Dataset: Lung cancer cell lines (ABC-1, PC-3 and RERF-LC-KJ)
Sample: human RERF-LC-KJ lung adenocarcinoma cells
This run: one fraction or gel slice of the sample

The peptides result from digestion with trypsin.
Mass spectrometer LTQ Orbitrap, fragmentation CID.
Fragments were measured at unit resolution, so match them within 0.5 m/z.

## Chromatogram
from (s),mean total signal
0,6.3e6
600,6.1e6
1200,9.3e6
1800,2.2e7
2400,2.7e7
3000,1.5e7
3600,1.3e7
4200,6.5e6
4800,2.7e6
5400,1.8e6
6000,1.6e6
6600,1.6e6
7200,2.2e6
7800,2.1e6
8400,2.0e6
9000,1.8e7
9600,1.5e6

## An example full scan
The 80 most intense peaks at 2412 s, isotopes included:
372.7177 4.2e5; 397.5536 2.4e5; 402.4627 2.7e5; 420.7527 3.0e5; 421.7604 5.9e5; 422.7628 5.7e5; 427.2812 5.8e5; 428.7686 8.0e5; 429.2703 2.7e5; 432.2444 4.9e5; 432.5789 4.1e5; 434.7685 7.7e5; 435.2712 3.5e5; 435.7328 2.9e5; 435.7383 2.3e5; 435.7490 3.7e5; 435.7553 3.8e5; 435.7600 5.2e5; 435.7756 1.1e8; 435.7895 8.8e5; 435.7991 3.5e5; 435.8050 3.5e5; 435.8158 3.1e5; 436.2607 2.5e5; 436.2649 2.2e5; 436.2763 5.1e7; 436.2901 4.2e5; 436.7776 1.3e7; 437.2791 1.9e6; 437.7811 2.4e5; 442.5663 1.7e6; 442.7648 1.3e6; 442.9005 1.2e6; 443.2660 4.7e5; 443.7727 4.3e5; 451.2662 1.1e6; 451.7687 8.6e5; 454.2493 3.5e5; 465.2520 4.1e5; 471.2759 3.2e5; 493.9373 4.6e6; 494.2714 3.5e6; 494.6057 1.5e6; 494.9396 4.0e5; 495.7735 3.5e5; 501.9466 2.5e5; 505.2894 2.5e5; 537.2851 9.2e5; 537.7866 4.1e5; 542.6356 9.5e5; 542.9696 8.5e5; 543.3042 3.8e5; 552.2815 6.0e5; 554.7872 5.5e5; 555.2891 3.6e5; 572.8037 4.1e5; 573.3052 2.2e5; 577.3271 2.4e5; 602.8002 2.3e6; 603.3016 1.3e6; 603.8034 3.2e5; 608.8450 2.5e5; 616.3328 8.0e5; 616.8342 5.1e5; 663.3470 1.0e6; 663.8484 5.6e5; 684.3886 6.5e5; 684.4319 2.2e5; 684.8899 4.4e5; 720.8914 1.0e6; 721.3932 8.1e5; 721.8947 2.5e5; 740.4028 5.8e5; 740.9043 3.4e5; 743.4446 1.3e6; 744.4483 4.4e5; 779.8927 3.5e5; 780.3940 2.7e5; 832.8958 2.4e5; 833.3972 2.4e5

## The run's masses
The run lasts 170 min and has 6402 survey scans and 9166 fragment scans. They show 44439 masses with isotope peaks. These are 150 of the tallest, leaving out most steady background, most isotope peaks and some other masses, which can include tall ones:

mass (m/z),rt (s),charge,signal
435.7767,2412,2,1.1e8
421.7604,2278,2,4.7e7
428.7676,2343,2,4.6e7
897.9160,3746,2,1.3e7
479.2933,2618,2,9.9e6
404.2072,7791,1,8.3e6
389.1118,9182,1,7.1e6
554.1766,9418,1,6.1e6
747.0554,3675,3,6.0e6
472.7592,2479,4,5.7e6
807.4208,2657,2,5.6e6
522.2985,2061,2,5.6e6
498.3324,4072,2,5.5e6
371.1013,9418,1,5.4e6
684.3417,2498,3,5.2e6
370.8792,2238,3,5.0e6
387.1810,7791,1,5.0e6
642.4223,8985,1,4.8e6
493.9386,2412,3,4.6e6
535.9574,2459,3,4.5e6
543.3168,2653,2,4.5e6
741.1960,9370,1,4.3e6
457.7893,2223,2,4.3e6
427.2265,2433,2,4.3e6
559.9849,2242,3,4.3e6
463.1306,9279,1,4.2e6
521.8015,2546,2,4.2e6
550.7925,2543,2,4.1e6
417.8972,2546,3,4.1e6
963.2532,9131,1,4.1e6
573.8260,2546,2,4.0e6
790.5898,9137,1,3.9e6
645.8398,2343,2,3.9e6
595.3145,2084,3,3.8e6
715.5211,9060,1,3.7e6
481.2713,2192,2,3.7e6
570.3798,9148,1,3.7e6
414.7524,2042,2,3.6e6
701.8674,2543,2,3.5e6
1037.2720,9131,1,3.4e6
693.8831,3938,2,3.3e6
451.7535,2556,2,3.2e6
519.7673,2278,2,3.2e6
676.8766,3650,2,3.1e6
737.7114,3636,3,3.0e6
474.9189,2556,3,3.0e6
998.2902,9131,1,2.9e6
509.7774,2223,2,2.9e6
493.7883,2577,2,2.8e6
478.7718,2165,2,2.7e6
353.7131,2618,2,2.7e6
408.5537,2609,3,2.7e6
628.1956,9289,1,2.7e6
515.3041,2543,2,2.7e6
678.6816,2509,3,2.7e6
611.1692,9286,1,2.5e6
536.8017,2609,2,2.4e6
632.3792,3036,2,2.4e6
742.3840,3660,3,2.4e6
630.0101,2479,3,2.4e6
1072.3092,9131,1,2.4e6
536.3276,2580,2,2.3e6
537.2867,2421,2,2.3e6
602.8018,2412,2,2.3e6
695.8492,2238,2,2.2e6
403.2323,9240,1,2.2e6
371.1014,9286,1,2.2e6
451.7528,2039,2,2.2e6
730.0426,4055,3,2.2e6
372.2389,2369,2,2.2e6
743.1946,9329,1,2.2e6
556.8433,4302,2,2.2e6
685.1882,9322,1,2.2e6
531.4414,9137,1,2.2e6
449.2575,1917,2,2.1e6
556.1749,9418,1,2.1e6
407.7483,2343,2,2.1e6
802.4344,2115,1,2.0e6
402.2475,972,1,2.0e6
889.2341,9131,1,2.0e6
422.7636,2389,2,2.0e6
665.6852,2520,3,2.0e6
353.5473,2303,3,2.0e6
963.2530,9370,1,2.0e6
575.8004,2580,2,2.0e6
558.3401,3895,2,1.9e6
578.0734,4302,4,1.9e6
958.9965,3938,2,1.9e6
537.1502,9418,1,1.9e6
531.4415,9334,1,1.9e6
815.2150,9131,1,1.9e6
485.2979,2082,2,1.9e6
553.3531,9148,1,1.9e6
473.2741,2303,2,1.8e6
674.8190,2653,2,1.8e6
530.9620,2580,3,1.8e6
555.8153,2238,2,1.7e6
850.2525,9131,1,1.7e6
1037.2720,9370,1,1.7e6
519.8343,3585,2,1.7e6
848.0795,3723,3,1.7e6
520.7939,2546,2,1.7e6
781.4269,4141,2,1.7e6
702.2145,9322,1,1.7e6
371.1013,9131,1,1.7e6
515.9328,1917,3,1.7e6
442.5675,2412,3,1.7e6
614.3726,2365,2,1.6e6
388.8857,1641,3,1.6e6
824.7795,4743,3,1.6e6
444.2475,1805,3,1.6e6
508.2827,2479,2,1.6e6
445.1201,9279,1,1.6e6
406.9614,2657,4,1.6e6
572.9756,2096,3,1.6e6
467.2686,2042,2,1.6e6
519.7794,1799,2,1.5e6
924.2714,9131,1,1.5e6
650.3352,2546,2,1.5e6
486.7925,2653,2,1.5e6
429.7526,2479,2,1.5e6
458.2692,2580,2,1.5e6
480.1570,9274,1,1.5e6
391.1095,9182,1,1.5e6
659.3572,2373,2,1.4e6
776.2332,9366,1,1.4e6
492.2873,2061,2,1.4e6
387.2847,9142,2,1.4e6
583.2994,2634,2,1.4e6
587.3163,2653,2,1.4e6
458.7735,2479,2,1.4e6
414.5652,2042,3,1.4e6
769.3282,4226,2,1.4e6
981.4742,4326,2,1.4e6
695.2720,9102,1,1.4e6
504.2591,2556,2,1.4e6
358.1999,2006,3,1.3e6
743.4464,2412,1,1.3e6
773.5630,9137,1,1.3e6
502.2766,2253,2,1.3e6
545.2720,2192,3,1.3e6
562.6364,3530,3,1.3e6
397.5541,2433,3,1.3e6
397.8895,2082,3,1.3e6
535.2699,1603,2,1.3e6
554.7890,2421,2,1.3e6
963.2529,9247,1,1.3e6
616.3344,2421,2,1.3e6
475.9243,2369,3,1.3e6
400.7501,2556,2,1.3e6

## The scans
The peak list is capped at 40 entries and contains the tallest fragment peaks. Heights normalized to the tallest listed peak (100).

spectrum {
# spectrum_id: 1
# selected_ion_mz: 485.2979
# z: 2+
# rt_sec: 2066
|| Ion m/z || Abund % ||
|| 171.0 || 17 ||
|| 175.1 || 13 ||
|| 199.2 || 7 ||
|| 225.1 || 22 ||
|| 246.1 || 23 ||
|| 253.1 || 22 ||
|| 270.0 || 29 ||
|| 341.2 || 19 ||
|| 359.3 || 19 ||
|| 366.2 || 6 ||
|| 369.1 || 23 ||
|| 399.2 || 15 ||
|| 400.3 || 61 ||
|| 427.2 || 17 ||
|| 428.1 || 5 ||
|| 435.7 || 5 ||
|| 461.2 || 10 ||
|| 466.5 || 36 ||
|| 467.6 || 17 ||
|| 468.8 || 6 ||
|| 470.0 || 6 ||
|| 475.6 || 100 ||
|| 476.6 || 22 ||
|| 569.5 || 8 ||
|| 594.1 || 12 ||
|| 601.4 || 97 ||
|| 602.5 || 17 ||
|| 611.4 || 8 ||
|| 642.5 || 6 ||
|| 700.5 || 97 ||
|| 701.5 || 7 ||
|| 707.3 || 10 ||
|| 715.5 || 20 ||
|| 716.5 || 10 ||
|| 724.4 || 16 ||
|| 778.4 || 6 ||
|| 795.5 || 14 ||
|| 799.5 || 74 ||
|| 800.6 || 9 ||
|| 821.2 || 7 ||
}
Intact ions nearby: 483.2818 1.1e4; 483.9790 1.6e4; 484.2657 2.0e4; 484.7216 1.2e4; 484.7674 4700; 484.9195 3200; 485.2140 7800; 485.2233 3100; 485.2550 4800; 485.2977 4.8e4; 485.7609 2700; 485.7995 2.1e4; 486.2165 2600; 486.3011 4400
Candidates, best first:
1. VAVVNQIAR (near certain, 99%)
From: Spectrin beta chain, non-erythrocytic 1 (SPTBN1, Q01082)
What each peak is: 171.0 -> b2+; 175.1 -> y1+; 246.1 -> y2+; 270.0 -> b3+; 341.2 -> y3-H2O+ or a4+; 359.3 -> y3+; 369.1 -> b4+; 400.3 -> y7++; 435.7 -> y8++; 601.4 -> y5+; 602.5 -> y5+ isotope; 611.4 -> b6+; 700.5 -> y6+; 701.5 -> y6+ isotope; 707.3 -> b7-NH3+; 724.4 -> b7+; 778.4 -> b8-NH3+; 795.5 -> b8+; 799.5 -> y7+; 800.6 -> y7+ isotope

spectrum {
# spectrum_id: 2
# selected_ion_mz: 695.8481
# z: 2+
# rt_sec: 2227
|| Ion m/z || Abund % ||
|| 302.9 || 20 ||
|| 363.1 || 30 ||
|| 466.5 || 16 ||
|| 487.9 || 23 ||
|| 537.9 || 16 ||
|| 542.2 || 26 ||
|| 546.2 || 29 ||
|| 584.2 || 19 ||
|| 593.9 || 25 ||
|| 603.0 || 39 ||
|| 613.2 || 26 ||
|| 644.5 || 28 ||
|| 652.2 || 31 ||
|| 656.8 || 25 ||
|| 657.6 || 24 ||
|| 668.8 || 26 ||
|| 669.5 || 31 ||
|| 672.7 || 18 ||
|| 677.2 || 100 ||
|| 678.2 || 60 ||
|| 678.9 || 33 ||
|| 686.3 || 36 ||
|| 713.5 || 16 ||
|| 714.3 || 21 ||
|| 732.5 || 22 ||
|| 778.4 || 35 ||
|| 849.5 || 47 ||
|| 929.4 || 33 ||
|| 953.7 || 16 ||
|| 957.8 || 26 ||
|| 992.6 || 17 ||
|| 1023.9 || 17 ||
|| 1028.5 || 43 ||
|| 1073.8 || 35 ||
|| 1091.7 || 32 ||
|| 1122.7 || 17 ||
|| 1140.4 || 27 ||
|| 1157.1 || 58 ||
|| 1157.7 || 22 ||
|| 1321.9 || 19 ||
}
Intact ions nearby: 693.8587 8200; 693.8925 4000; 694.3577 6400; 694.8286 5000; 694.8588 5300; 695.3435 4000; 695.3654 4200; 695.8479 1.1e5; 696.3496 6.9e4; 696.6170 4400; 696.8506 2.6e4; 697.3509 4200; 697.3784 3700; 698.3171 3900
Candidates, best first:
1. DALNQATSQVESK (near certain, 99%)
From: Ribosome-binding protein 1 (RRBP1, Q9P2E9)
What each peak is: 363.1 -> y3+; 542.2 -> b5+; 546.2 -> y10++; 593.9 -> y11-H2O++; 603.0 -> y11++; 613.2 -> b6+; 677.2 -> y6+; 714.3 -> b7+; 778.4 -> y7+; 849.5 -> y8+; 929.4 -> b9+; 1028.5 -> b10+; 1091.7 -> y10+; 1140.4 -> b11-NH3+; 1157.7 -> b11+

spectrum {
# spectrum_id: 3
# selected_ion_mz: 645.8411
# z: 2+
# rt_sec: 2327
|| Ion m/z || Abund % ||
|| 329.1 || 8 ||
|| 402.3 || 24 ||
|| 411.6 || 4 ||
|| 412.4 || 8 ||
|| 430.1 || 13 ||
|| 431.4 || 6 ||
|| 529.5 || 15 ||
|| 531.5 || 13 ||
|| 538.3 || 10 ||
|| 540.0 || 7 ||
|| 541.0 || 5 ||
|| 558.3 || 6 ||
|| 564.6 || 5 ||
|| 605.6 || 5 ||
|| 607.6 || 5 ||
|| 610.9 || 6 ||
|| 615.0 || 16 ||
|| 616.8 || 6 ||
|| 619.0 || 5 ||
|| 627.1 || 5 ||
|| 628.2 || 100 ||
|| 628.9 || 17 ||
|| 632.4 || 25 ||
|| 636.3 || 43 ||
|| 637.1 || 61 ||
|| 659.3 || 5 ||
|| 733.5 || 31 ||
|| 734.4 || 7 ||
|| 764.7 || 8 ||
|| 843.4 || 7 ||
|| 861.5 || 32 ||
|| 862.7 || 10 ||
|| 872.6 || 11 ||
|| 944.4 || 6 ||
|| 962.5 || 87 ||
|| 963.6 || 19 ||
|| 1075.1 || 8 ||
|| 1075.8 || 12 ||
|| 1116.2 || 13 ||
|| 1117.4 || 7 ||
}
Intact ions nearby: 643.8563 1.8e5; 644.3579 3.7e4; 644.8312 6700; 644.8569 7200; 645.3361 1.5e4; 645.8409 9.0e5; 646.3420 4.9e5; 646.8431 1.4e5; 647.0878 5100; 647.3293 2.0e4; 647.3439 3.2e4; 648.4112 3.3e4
Candidates, best first:
1. NTLTQTTENLR (near certain, 99%)
From: Desmoplakin (DSP, P15924)
What each peak is: 329.1 -> b3+; 402.3 -> y3+; 412.4 -> b4-H2O+; 430.1 -> b4+; 431.4 -> y7++; 529.5 -> y9-H2O++; 531.5 -> y4+; 538.3 -> y9++; 558.3 -> b5+; 632.4 -> y5+; 637.1 -> prec-H2O++; 659.3 -> b6+; 733.5 -> y6+; 734.4 -> y6+ isotope; 843.4 -> y7-H2O+; 861.5 -> y7+; 872.6 -> b8-NH3+; 944.4 -> y8-H2O+; 962.5 -> y8+; 963.6 -> y8+ isotope; 1075.8 -> y9+

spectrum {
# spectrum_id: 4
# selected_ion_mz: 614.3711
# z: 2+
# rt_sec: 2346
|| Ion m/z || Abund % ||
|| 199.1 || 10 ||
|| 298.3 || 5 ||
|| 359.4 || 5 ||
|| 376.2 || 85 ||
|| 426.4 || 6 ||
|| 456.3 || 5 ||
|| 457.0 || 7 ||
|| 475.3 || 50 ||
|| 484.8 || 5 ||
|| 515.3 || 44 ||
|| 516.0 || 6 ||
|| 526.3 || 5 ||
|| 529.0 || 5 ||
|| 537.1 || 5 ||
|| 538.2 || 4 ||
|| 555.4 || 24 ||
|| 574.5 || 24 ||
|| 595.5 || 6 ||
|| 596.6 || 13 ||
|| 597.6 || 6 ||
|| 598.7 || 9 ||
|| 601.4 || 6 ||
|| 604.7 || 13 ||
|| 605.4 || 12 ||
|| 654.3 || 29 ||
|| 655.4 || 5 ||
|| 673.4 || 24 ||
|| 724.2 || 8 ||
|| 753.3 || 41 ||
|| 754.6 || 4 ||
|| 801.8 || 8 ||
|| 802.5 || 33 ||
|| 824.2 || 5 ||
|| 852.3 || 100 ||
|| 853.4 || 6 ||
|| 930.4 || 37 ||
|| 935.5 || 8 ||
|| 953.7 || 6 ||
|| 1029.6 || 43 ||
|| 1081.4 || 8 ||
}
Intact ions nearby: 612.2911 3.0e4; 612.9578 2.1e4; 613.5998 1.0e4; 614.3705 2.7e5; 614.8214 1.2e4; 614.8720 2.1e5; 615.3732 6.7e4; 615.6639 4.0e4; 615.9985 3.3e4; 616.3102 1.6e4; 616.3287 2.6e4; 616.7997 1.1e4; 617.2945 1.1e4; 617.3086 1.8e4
Candidates, best first:
1. VVVQEVVVTQK (near certain, 99%)
From: Envoplakin (EVPL, Q92817)
What each peak is: 199.1 -> b2+; 298.3 -> b3+; 376.2 -> y3+; 426.4 -> b4+; 475.3 -> y4+; 515.3 -> y9++; 555.4 -> b5+; 574.5 -> y5+; 654.3 -> b6+; 673.4 -> y6+; 753.3 -> b7+; 802.5 -> y7+; 852.3 -> b8+; 853.4 -> b8+ isotope; 930.4 -> y8+; 935.5 -> b9-H2O+; 953.7 -> b9+; 1029.6 -> y9+; 1081.4 -> b10+

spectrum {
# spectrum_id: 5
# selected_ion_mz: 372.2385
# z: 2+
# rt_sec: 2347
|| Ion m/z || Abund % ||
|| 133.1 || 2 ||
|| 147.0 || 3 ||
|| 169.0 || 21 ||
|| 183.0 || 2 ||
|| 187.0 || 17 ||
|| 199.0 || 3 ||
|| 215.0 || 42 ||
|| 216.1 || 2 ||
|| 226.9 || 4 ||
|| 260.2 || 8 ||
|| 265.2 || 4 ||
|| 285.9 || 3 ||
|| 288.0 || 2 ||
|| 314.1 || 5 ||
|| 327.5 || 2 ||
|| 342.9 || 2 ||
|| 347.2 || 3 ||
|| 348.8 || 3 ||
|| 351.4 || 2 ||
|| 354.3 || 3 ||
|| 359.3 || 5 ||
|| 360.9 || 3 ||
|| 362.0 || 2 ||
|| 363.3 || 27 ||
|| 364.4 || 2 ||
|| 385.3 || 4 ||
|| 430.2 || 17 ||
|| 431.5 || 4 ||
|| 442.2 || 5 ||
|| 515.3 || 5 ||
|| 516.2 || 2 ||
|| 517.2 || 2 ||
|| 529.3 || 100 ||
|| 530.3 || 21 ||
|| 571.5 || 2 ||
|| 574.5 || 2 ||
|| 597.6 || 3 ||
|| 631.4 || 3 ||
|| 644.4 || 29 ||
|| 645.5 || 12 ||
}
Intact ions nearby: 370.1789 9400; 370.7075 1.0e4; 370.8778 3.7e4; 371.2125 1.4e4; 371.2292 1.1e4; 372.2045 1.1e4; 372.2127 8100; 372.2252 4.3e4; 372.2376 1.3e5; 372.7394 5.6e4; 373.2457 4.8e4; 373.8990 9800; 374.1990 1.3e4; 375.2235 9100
Candidates, best first:
1. VDVAVLK (near certain, 99%)
From: Eukaryotic translation initiation factor 4 gamma 1 (EIF4G1, Q04637)
What each peak is: 147.0 -> y1+; 187.0 -> a2+; 215.0 -> b2+; 260.2 -> y2+; 265.2 -> y5++; 314.1 -> b3+; 359.3 -> y3+; 363.3 -> prec-H2O++; 430.2 -> y4+; 529.3 -> y5+; 530.3 -> y5+ isotope; 644.4 -> y6+; 645.5 -> y6+ isotope

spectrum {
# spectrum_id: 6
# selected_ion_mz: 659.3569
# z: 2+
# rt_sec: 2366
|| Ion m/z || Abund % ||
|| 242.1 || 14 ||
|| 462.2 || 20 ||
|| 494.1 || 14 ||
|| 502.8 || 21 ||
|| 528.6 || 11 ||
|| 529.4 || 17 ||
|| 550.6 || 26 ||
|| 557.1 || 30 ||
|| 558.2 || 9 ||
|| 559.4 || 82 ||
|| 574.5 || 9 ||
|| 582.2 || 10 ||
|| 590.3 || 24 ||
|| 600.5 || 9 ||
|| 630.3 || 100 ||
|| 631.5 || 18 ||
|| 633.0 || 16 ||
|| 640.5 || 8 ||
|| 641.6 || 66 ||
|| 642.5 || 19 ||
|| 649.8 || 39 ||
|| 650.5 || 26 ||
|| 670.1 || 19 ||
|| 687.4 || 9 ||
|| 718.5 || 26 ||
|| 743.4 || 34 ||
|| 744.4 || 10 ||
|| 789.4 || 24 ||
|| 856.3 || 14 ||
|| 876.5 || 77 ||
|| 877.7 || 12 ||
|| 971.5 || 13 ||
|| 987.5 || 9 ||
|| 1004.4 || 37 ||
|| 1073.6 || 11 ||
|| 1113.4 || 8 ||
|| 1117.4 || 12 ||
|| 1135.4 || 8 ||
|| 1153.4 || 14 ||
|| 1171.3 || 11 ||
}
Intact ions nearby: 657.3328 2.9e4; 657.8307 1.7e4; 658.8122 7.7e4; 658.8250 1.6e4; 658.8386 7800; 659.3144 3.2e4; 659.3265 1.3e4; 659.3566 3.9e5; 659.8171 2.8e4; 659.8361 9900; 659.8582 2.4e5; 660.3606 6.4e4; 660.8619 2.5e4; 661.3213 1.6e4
Candidates, best first:
1. SIIQSAQQDSIK (near certain, 99%)
From: Stalled ribosome sensor GCN1 (GCN1, Q92616)
What each peak is: 242.1 -> y2-H2O+; 462.2 -> y4+; 502.8 -> y9++; 529.4 -> b5+; 559.4 -> y10++; 582.2 -> b6-H2O+; 590.3 -> y5+; 600.5 -> b6+; 650.5 -> prec-H2O++; 718.5 -> y6+; 789.4 -> y7+; 856.3 -> b8+; 876.5 -> y8+; 971.5 -> b9+; 987.5 -> y9-NH3+; 1004.4 -> y9+; 1117.4 -> y10+; 1153.4 -> b11-H2O+

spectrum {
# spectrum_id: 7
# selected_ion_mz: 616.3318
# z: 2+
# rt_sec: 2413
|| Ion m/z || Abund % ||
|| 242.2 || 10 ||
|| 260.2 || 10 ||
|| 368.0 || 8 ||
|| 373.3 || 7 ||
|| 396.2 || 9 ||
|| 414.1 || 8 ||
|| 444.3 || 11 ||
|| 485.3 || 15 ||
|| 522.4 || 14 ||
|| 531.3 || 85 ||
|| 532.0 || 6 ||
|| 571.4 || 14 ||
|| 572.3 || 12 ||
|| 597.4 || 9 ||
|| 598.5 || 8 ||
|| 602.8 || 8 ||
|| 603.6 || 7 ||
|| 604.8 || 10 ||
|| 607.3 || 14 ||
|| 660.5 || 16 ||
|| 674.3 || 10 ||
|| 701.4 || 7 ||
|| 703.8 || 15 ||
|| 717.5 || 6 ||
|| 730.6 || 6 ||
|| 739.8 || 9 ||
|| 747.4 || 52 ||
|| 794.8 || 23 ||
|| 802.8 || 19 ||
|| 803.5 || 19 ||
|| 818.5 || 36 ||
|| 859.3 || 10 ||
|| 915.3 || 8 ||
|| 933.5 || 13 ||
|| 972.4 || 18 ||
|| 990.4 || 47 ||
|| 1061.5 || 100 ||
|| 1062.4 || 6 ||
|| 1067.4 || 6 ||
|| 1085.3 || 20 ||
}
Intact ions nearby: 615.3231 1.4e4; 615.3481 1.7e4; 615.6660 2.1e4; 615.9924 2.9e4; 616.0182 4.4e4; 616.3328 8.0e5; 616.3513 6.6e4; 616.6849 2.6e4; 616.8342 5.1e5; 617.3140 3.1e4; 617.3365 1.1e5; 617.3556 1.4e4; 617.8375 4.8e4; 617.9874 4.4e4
Candidates, best first:
1. AVAGDASESALLK (near certain, 99%)
From: Sodium/potassium-transporting ATPase subunit alpha-1 (ATP1A1, P05023)
What each peak is: 242.2 -> b3+; 260.2 -> y2+; 373.3 -> y3+; 396.2 -> b5-H2O+; 414.1 -> b5+; 444.3 -> y4+; 485.3 -> b6+; 522.4 -> y11-H2O++; 531.3 -> y5+; 607.3 -> prec-H2O++; 660.5 -> y6+; 701.4 -> b8+; 730.6 -> y7-NH3+; 747.4 -> y7+; 818.5 -> y8+; 859.3 -> b10+; 915.3 -> y9-H2O+; 933.5 -> y9+; 972.4 -> b11+; 990.4 -> y10+; 1061.5 -> y11+; 1062.4 -> y11+ isotope; 1067.4 -> b12-H2O+; 1085.3 -> b12+

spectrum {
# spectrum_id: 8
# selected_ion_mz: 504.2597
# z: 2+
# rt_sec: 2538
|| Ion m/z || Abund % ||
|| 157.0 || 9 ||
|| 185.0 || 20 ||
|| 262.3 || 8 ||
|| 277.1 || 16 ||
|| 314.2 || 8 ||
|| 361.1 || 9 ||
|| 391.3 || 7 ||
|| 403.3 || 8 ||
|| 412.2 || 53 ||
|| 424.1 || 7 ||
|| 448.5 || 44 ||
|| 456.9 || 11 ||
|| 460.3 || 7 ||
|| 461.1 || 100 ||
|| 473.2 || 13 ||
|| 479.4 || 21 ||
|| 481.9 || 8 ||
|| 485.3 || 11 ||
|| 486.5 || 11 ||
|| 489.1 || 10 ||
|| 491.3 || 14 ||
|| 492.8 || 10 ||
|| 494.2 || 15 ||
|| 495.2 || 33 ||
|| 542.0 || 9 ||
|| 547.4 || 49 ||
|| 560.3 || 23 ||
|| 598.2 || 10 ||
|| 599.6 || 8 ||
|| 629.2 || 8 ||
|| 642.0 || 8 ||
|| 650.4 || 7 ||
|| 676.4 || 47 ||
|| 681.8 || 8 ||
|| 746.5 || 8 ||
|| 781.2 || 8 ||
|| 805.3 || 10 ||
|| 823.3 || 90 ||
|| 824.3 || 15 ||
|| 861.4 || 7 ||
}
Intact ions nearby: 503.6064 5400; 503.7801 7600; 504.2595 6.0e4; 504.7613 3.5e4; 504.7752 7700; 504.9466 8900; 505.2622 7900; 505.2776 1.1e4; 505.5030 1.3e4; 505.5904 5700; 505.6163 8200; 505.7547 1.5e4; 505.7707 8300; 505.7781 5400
Candidates, best first:
1. SPFEVSVDK (near certain, 99%)
From: Filamin-B (FLNB, O75369)
What each peak is: 157.0 -> a2+; 185.0 -> b2+; 262.3 -> y2+; 314.2 -> b3-H2O+; 361.1 -> y3+; 412.2 -> y7++; 448.5 -> y4+; 461.1 -> b4+ or y8++; 495.2 -> prec-H2O++; 547.4 -> y5+; 560.3 -> b5+; 629.2 -> b6-H2O+; 676.4 -> y6+; 746.5 -> b7+; 805.3 -> y7-H2O+; 823.3 -> y7+; 824.3 -> y7+ isotope; 861.4 -> b8+

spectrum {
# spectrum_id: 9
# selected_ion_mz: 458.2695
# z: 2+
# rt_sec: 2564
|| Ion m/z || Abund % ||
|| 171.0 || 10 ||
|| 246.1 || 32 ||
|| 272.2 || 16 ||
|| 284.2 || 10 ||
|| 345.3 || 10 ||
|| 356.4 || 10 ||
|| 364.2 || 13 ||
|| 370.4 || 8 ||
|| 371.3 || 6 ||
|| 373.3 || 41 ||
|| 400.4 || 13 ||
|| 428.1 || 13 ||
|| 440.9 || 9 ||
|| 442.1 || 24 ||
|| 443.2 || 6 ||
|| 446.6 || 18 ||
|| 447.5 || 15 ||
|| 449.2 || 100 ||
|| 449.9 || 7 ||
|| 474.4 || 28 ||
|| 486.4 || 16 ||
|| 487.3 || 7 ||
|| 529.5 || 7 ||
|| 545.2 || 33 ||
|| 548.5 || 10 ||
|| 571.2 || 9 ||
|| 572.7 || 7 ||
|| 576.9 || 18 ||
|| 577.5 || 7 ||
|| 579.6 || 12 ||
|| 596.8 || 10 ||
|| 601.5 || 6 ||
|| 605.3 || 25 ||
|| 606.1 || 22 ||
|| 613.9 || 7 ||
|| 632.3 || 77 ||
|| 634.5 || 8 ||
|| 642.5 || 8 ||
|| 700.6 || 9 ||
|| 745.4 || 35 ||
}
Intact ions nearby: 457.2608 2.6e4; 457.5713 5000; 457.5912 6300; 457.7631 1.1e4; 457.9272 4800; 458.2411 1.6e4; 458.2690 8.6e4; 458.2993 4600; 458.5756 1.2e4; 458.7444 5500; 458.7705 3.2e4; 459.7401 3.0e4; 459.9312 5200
Candidates, best first:
1. GLLSAEVAR (near certain, 99%)
From: Plectin (PLEC, Q15149)
What each peak is: 171.0 -> b2+; 246.1 -> y2+; 284.2 -> b3+; 345.3 -> y3+; 373.3 -> y7++; 442.1 -> b5+; 443.2 -> b5+ isotope; 449.2 -> prec-H2O++; 474.4 -> y4+; 545.2 -> y5+; 571.2 -> b6+; 632.3 -> y6+; 745.4 -> y7+

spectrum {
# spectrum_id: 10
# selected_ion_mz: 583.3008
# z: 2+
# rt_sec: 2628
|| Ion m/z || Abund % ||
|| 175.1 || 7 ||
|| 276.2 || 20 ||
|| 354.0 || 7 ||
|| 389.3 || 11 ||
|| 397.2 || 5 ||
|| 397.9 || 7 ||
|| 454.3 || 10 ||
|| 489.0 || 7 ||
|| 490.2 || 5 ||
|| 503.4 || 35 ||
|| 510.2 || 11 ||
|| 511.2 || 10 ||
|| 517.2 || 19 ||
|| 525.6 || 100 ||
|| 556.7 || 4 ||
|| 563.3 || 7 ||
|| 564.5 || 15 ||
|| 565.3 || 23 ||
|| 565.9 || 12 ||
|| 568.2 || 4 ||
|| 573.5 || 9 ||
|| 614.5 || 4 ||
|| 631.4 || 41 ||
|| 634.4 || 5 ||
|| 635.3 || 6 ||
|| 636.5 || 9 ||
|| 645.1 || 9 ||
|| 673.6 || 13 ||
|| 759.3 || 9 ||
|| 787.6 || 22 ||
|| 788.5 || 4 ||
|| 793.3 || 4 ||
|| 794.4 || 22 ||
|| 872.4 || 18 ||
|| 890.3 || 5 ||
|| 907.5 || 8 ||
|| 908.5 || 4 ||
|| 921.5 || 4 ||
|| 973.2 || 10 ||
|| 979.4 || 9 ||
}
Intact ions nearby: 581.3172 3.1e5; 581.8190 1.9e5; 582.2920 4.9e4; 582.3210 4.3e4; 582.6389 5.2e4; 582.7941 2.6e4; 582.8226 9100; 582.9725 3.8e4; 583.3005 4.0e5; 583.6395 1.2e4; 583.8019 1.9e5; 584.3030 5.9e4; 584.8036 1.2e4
Candidates, best first:
1. EELYQNLTR (near certain, 99%)
From: Spectrin alpha chain, non-erythrocytic 1 (SPTAN1, Q13813)
What each peak is: 175.1 -> y1+; 276.2 -> y2+; 389.3 -> y3+; 397.9 -> y6++; 454.3 -> y7++; 503.4 -> y4+; 517.2 -> b4-H2O+; 614.5 -> y5-NH3+; 631.4 -> y5+; 635.3 -> a5+; 759.3 -> b6-H2O+; 794.4 -> y6+; 872.4 -> b7-H2O+; 907.5 -> y7+; 908.5 -> y7+ isotope

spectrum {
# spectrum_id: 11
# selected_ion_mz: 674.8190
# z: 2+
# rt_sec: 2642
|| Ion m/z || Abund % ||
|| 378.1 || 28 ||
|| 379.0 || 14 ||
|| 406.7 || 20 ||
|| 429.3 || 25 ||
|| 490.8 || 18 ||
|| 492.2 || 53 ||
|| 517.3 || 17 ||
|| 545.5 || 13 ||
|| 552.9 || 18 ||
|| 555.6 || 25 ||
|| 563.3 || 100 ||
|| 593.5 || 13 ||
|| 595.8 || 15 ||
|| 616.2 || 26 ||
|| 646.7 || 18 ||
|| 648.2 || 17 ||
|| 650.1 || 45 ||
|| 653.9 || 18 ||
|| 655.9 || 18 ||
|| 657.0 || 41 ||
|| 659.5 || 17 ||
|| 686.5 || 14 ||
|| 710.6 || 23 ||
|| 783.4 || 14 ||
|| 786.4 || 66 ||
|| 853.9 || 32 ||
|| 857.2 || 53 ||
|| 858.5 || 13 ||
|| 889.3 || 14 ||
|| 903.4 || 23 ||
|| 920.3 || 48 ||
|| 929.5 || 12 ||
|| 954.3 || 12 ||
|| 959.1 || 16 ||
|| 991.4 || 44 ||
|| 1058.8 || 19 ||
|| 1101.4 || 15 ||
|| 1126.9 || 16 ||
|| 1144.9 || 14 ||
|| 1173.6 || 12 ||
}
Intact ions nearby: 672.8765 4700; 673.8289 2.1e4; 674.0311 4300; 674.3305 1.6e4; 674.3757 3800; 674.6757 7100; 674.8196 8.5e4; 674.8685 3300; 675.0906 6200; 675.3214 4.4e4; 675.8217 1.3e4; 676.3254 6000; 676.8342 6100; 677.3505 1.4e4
Candidates, best first:
1. DELADEIANSSGK (near certain, 99%)
From: Myosin-9 (MYH9, P35579)
What each peak is: 378.1 -> y4+; 429.3 -> b4+; 492.2 -> y5+; 552.9 -> y11++; 563.3 -> y6+; 786.4 -> b7+; 857.2 -> b8+; 903.4 -> y9-NH3+; 920.3 -> y9+; 954.3 -> b9-NH3+; 991.4 -> y10+

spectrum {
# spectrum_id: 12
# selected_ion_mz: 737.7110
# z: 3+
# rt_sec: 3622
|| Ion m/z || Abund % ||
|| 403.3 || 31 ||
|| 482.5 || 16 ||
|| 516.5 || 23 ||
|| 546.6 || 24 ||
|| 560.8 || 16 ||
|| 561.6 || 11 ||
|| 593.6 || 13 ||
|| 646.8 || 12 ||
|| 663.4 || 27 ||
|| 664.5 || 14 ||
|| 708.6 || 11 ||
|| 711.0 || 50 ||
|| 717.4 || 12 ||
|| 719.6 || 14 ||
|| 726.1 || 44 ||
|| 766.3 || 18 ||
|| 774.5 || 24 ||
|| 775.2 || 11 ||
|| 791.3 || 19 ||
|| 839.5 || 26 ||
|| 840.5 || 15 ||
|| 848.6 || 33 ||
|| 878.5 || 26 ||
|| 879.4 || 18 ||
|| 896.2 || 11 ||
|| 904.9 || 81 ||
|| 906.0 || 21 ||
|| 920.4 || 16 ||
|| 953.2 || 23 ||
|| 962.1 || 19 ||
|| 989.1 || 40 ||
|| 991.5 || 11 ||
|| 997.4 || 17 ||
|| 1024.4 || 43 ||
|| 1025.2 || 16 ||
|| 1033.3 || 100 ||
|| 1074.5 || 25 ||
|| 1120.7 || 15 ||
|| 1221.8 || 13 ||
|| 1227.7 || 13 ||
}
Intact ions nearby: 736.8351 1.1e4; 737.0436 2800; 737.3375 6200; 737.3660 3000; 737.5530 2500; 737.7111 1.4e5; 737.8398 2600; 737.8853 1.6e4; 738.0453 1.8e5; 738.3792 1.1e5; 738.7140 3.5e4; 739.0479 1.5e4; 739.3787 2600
Candidates, best first:
1. LGEHNIDVLEGNEQFINAAK (near certain, 99%)
From: Trypsin (P00761, Sus scrofa), a common contaminant
What each peak is: 403.3 -> y4+; 516.5 -> y5+; 546.6 -> y10++; 560.8 -> b10++; 663.4 -> y6+; 664.5 -> y6+ isotope; 711.0 -> b13++; 774.5 -> y14++ or y7-NH3+; 775.2 -> b14++; 791.3 -> y7+; 839.5 -> b15-H2O++; 848.6 -> b15++; 878.5 -> b8+; 879.4 -> b8+ isotope; 896.2 -> b16-H2O++; 904.9 -> b16++; 920.4 -> y8+; 953.2 -> b17-H2O++; 962.1 -> b17++; 991.5 -> b9+; 997.4 -> b18++; 1033.3 -> b19++; 1120.7 -> b10+

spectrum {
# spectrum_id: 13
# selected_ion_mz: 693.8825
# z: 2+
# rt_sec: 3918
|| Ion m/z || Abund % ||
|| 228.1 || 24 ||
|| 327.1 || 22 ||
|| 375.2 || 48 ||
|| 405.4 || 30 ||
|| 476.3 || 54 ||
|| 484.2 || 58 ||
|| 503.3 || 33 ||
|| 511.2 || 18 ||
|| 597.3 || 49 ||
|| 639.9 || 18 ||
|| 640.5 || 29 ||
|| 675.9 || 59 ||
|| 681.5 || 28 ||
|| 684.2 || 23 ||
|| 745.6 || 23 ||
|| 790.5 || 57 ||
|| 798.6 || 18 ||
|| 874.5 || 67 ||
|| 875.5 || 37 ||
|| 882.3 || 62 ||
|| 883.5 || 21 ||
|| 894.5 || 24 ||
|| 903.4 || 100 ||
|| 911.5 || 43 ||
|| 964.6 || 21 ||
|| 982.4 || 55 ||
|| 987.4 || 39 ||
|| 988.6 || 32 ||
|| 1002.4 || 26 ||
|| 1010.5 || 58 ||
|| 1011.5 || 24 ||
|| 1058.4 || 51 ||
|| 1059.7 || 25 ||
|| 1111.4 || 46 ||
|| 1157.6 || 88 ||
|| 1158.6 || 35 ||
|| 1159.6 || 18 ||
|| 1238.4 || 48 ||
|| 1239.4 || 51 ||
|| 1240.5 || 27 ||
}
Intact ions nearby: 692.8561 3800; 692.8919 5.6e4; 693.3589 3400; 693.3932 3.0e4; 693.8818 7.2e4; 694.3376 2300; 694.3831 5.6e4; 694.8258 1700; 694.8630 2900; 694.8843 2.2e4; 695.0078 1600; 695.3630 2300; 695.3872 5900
Candidates, best first:
1. GVDLVLNSLAEEK (near certain, 99%)
From: Fatty acid synthase (FASN, P49327)
What each peak is: 405.4 -> y3+; 476.3 -> y4+; 484.2 -> b5+; 597.3 -> b6+; 790.5 -> y7+; 798.6 -> b8+; 894.5 -> b9-NH3+; 903.4 -> y8+; 911.5 -> b9+; 964.6 -> b10-H2O+; 982.4 -> b10+; 1002.4 -> y9+; 1111.4 -> b11+

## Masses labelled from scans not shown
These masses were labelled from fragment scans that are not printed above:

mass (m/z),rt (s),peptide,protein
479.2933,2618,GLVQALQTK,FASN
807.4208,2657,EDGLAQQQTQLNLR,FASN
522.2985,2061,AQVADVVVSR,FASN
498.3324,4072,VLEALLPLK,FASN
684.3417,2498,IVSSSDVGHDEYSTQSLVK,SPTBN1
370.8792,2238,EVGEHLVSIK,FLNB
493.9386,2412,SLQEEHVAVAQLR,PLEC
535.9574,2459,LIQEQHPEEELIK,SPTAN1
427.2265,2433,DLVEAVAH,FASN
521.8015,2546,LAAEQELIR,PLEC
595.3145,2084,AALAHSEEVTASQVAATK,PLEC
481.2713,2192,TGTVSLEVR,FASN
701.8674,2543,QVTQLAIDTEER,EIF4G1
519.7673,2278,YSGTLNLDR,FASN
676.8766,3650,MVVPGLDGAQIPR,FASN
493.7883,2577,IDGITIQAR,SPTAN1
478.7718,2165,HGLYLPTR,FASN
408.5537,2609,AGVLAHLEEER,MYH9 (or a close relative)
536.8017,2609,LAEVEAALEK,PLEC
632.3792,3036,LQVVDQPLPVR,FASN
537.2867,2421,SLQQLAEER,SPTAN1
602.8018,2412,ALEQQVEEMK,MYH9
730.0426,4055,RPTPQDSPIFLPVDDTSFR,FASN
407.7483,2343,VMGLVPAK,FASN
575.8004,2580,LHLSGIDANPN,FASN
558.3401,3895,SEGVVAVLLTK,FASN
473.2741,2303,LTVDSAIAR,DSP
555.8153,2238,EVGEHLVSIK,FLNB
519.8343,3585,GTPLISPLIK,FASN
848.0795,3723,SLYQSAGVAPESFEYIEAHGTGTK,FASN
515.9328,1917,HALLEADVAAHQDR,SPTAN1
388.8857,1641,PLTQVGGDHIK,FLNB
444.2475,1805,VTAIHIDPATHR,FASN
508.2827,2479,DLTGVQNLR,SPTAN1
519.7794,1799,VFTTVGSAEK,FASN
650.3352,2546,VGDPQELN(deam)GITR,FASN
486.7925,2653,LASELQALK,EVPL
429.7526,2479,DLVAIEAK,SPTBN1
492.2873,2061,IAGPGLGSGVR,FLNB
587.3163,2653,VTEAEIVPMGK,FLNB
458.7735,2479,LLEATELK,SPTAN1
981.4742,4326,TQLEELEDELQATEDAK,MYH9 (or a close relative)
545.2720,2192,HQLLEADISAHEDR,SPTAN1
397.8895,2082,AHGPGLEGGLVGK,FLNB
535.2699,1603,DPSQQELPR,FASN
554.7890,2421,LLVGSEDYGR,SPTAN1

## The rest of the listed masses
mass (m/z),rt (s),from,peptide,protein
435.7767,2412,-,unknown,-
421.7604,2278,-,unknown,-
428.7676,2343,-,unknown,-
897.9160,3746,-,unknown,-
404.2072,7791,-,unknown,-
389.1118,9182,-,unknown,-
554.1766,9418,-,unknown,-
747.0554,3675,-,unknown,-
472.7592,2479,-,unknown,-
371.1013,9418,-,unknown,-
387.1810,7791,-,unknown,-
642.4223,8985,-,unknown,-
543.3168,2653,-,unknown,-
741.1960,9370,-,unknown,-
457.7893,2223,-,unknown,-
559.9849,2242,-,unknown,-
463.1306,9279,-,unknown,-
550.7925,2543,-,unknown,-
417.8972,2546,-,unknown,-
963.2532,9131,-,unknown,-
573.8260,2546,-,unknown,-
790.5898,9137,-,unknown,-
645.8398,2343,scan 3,NTLTQTTENLR,DSP
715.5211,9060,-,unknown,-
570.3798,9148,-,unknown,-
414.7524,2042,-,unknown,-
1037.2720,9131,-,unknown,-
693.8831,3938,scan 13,GVDLVLNSLAEEK,FASN
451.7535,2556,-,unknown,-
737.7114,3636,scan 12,LGEHNIDVLEGNEQFINAAK,"Trypsin (P00761) of Sus scrofa, a contaminant"
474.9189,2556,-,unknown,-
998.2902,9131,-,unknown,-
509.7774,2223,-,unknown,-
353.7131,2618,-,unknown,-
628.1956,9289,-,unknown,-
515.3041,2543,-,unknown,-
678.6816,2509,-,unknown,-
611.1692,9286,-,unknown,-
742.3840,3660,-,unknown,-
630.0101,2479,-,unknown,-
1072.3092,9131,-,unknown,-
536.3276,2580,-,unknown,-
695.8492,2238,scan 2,DALNQATSQVESK,RRBP1
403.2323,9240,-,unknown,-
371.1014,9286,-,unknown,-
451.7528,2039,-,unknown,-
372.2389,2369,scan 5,VDVAVLK,EIF4G1
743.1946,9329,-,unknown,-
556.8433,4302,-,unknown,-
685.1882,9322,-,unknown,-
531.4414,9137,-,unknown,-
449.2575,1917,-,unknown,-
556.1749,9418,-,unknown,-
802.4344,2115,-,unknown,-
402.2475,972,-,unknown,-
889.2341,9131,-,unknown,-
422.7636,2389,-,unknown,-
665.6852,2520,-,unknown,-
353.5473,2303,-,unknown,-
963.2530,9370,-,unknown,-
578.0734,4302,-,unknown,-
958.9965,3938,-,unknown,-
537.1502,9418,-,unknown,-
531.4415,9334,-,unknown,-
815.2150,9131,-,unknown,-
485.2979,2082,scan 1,VAVVNQIAR,SPTBN1
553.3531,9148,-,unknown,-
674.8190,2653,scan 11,DELADEIANSSGK,MYH9
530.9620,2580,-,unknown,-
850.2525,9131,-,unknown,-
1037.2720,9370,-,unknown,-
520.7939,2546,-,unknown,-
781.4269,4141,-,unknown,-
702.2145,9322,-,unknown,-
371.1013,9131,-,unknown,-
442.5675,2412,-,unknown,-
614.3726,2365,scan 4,VVVQEVVVTQK,EVPL
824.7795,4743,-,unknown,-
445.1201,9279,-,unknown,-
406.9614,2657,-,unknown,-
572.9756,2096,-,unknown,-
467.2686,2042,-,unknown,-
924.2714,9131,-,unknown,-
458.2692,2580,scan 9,GLLSAEVAR,PLEC
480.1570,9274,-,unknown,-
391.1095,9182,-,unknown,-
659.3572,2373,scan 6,SIIQSAQQDSIK,GCN1
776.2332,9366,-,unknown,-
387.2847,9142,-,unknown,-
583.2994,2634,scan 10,EELYQNLTR,SPTAN1
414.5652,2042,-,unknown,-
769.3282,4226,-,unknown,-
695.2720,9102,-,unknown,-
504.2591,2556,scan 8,SPFEVSVDK,FLNB
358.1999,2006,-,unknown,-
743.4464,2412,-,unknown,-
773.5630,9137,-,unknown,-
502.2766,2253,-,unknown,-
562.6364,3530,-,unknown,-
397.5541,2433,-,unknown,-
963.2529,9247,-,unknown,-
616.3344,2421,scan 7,AVAGDASESALLK,ATP1A1
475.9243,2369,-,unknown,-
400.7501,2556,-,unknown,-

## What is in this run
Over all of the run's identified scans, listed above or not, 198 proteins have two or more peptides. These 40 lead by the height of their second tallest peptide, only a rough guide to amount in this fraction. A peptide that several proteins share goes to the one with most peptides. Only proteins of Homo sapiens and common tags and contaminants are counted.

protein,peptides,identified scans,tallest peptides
"Fatty acid synthase (FASN, P49327)",98,176,9.9e6 5.6e6 5.6e6
"Plectin (PLEC, Q15149)",178,212,4.6e6 4.2e6 3.8e6
"Trypsin (P00761, Sus scrofa), a common contaminant",11,25,4.2e7 3.0e6 1.9e6
"Spectrin alpha chain, non-erythrocytic 1 (SPTAN1, Q13813)",112,127,4.5e6 2.8e6 2.3e6
"Eukaryotic translation initiation factor 4 gamma 1 (EIF4G1, Q04637)",44,61,3.5e6 2.6e6 2.2e6
"Myosin-9 (MYH9, P35579)",62,78,2.7e6 2.3e6 1.8e6
"Spectrin beta chain, non-erythrocytic 1 (SPTBN1, Q01082)",93,121,5.2e6 1.9e6 1.8e6
"Elongation factor 1-alpha 1 (EEF1A1, P68104) (or a close relative)",14,18,5.9e6 1.9e6 1.9e6
"Desmoplakin (DSP, P15924)",92,107,3.9e6 1.8e6 1.5e6
"Filamin-B (FLNB, O75369)",82,111,5.0e6 1.6e6 1.4e6
"Envoplakin (EVPL, Q92817)",47,51,1.6e6 1.5e6 1.1e6
"Neuroblast differentiation-associated protein AHNAK (AHNAK, Q09666)",103,112,3.4e6 1.2e6 9.7e5
"Nuclear mitotic apparatus protein 1 (NUMA1, Q14980)",67,81,1.3e6 1.2e6 5.8e5
"Stalled ribosome sensor GCN1 (GCN1, Q92616)",52,63,1.4e6 1.1e6 4.5e5
"Ubiquitin-ribosomal protein eL40 fusion protein (UBA52, P62987) (or a close relative)",4,5,1.3e6 9.9e5 2.6e5
"Myoferlin (MYOF, Q9NZM1)",48,53,1.1e6 8.8e5 6.1e5
"Ribosome-binding protein 1 (RRBP1, Q9P2E9)",40,47,2.2e6 7.0e5 5.7e5
"Myosin-14 (MYH14, Q7Z406)",49,52,7.6e5 6.7e5 6.5e5
"Protein S100-A6 (S100A6, P06703)",2,2,6.1e5 5.4e5
"Ras GTPase-activating-like protein IQGAP1 (IQGAP1, P46940)",46,51,5.2e5 5.2e5 4.4e5
"Sodium/potassium-transporting ATPase subunit alpha-1 (ATP1A1, P05023)",20,21,1.3e6 5.2e5 3.2e5
"Epiplakin (EPPK1, P58107)",48,53,1.0e6 5.1e5 4.0e5
"Talin-1 (TLN1, Q9Y490)",56,56,1.8e6 4.9e5 4.2e5
"Spectrin beta chain, non-erythrocytic 2 (SPTBN2, O15020)",32,34,1.9e6 4.7e5 4.3e5
"Microtubule-associated protein 4 (MAP4, P27816)",25,27,5.3e5 4.7e5 4.5e5
"Filamin-A (FLNA, P21333)",35,36,5.5e5 4.0e5 2.0e5
"L-lactate dehydrogenase A chain (LDHA, P00338)",10,10,5.7e5 3.9e5 3.3e5
"Coatomer subunit alpha (COPA, P53621)",13,13,4.7e5 3.8e5 1.2e5
"Eukaryotic translation initiation factor 5B (EIF5B, O60841)",7,7,5.4e5 3.7e5 2.5e5
"STE20-like serine/threonine-protein kinase (SLK, Q9H2G2)",26,29,3.8e5 3.5e5 3.1e5
"Periplakin (PPL, O60437)",48,50,7.1e5 3.4e5 3.4e5
"Clathrin heavy chain 1 (CLTC, Q00610)",35,41,5.7e5 3.3e5 3.2e5
"Amino acid transporter heavy chain SLC3A2 (SLC3A2, P08195)",10,10,4.3e5 3.1e5 2.0e5
"Cytoplasmic dynein 1 heavy chain 1 (DYNC1H1, Q14204)",68,72,9.5e5 3.0e5 2.4e5
"Tight junction protein 1 (TJP1, Q07157)",22,22,3.0e5 3.0e5 1.5e5
"Actin, cytoplasmic 2 (ACTG1, P63261) (or a close relative)",9,9,5.5e5 3.0e5 3.0e5
"Myosin-10 (MYH10, P35580)",34,35,4.3e5 2.9e5 2.4e5
"Sarcoplasmic/endoplasmic reticulum calcium ATPase 2 (ATP2A2, P16615)",15,16,4.0e5 2.8e5 2.8e5
"Multifunctional protein CAD (CAD, P27708)",24,24,3.5e5 2.7e5 2.3e5
"Heat shock protein HSP 90-alpha (HSP90AA1, P07900)",18,18,3.1e5 2.6e5 2.5e5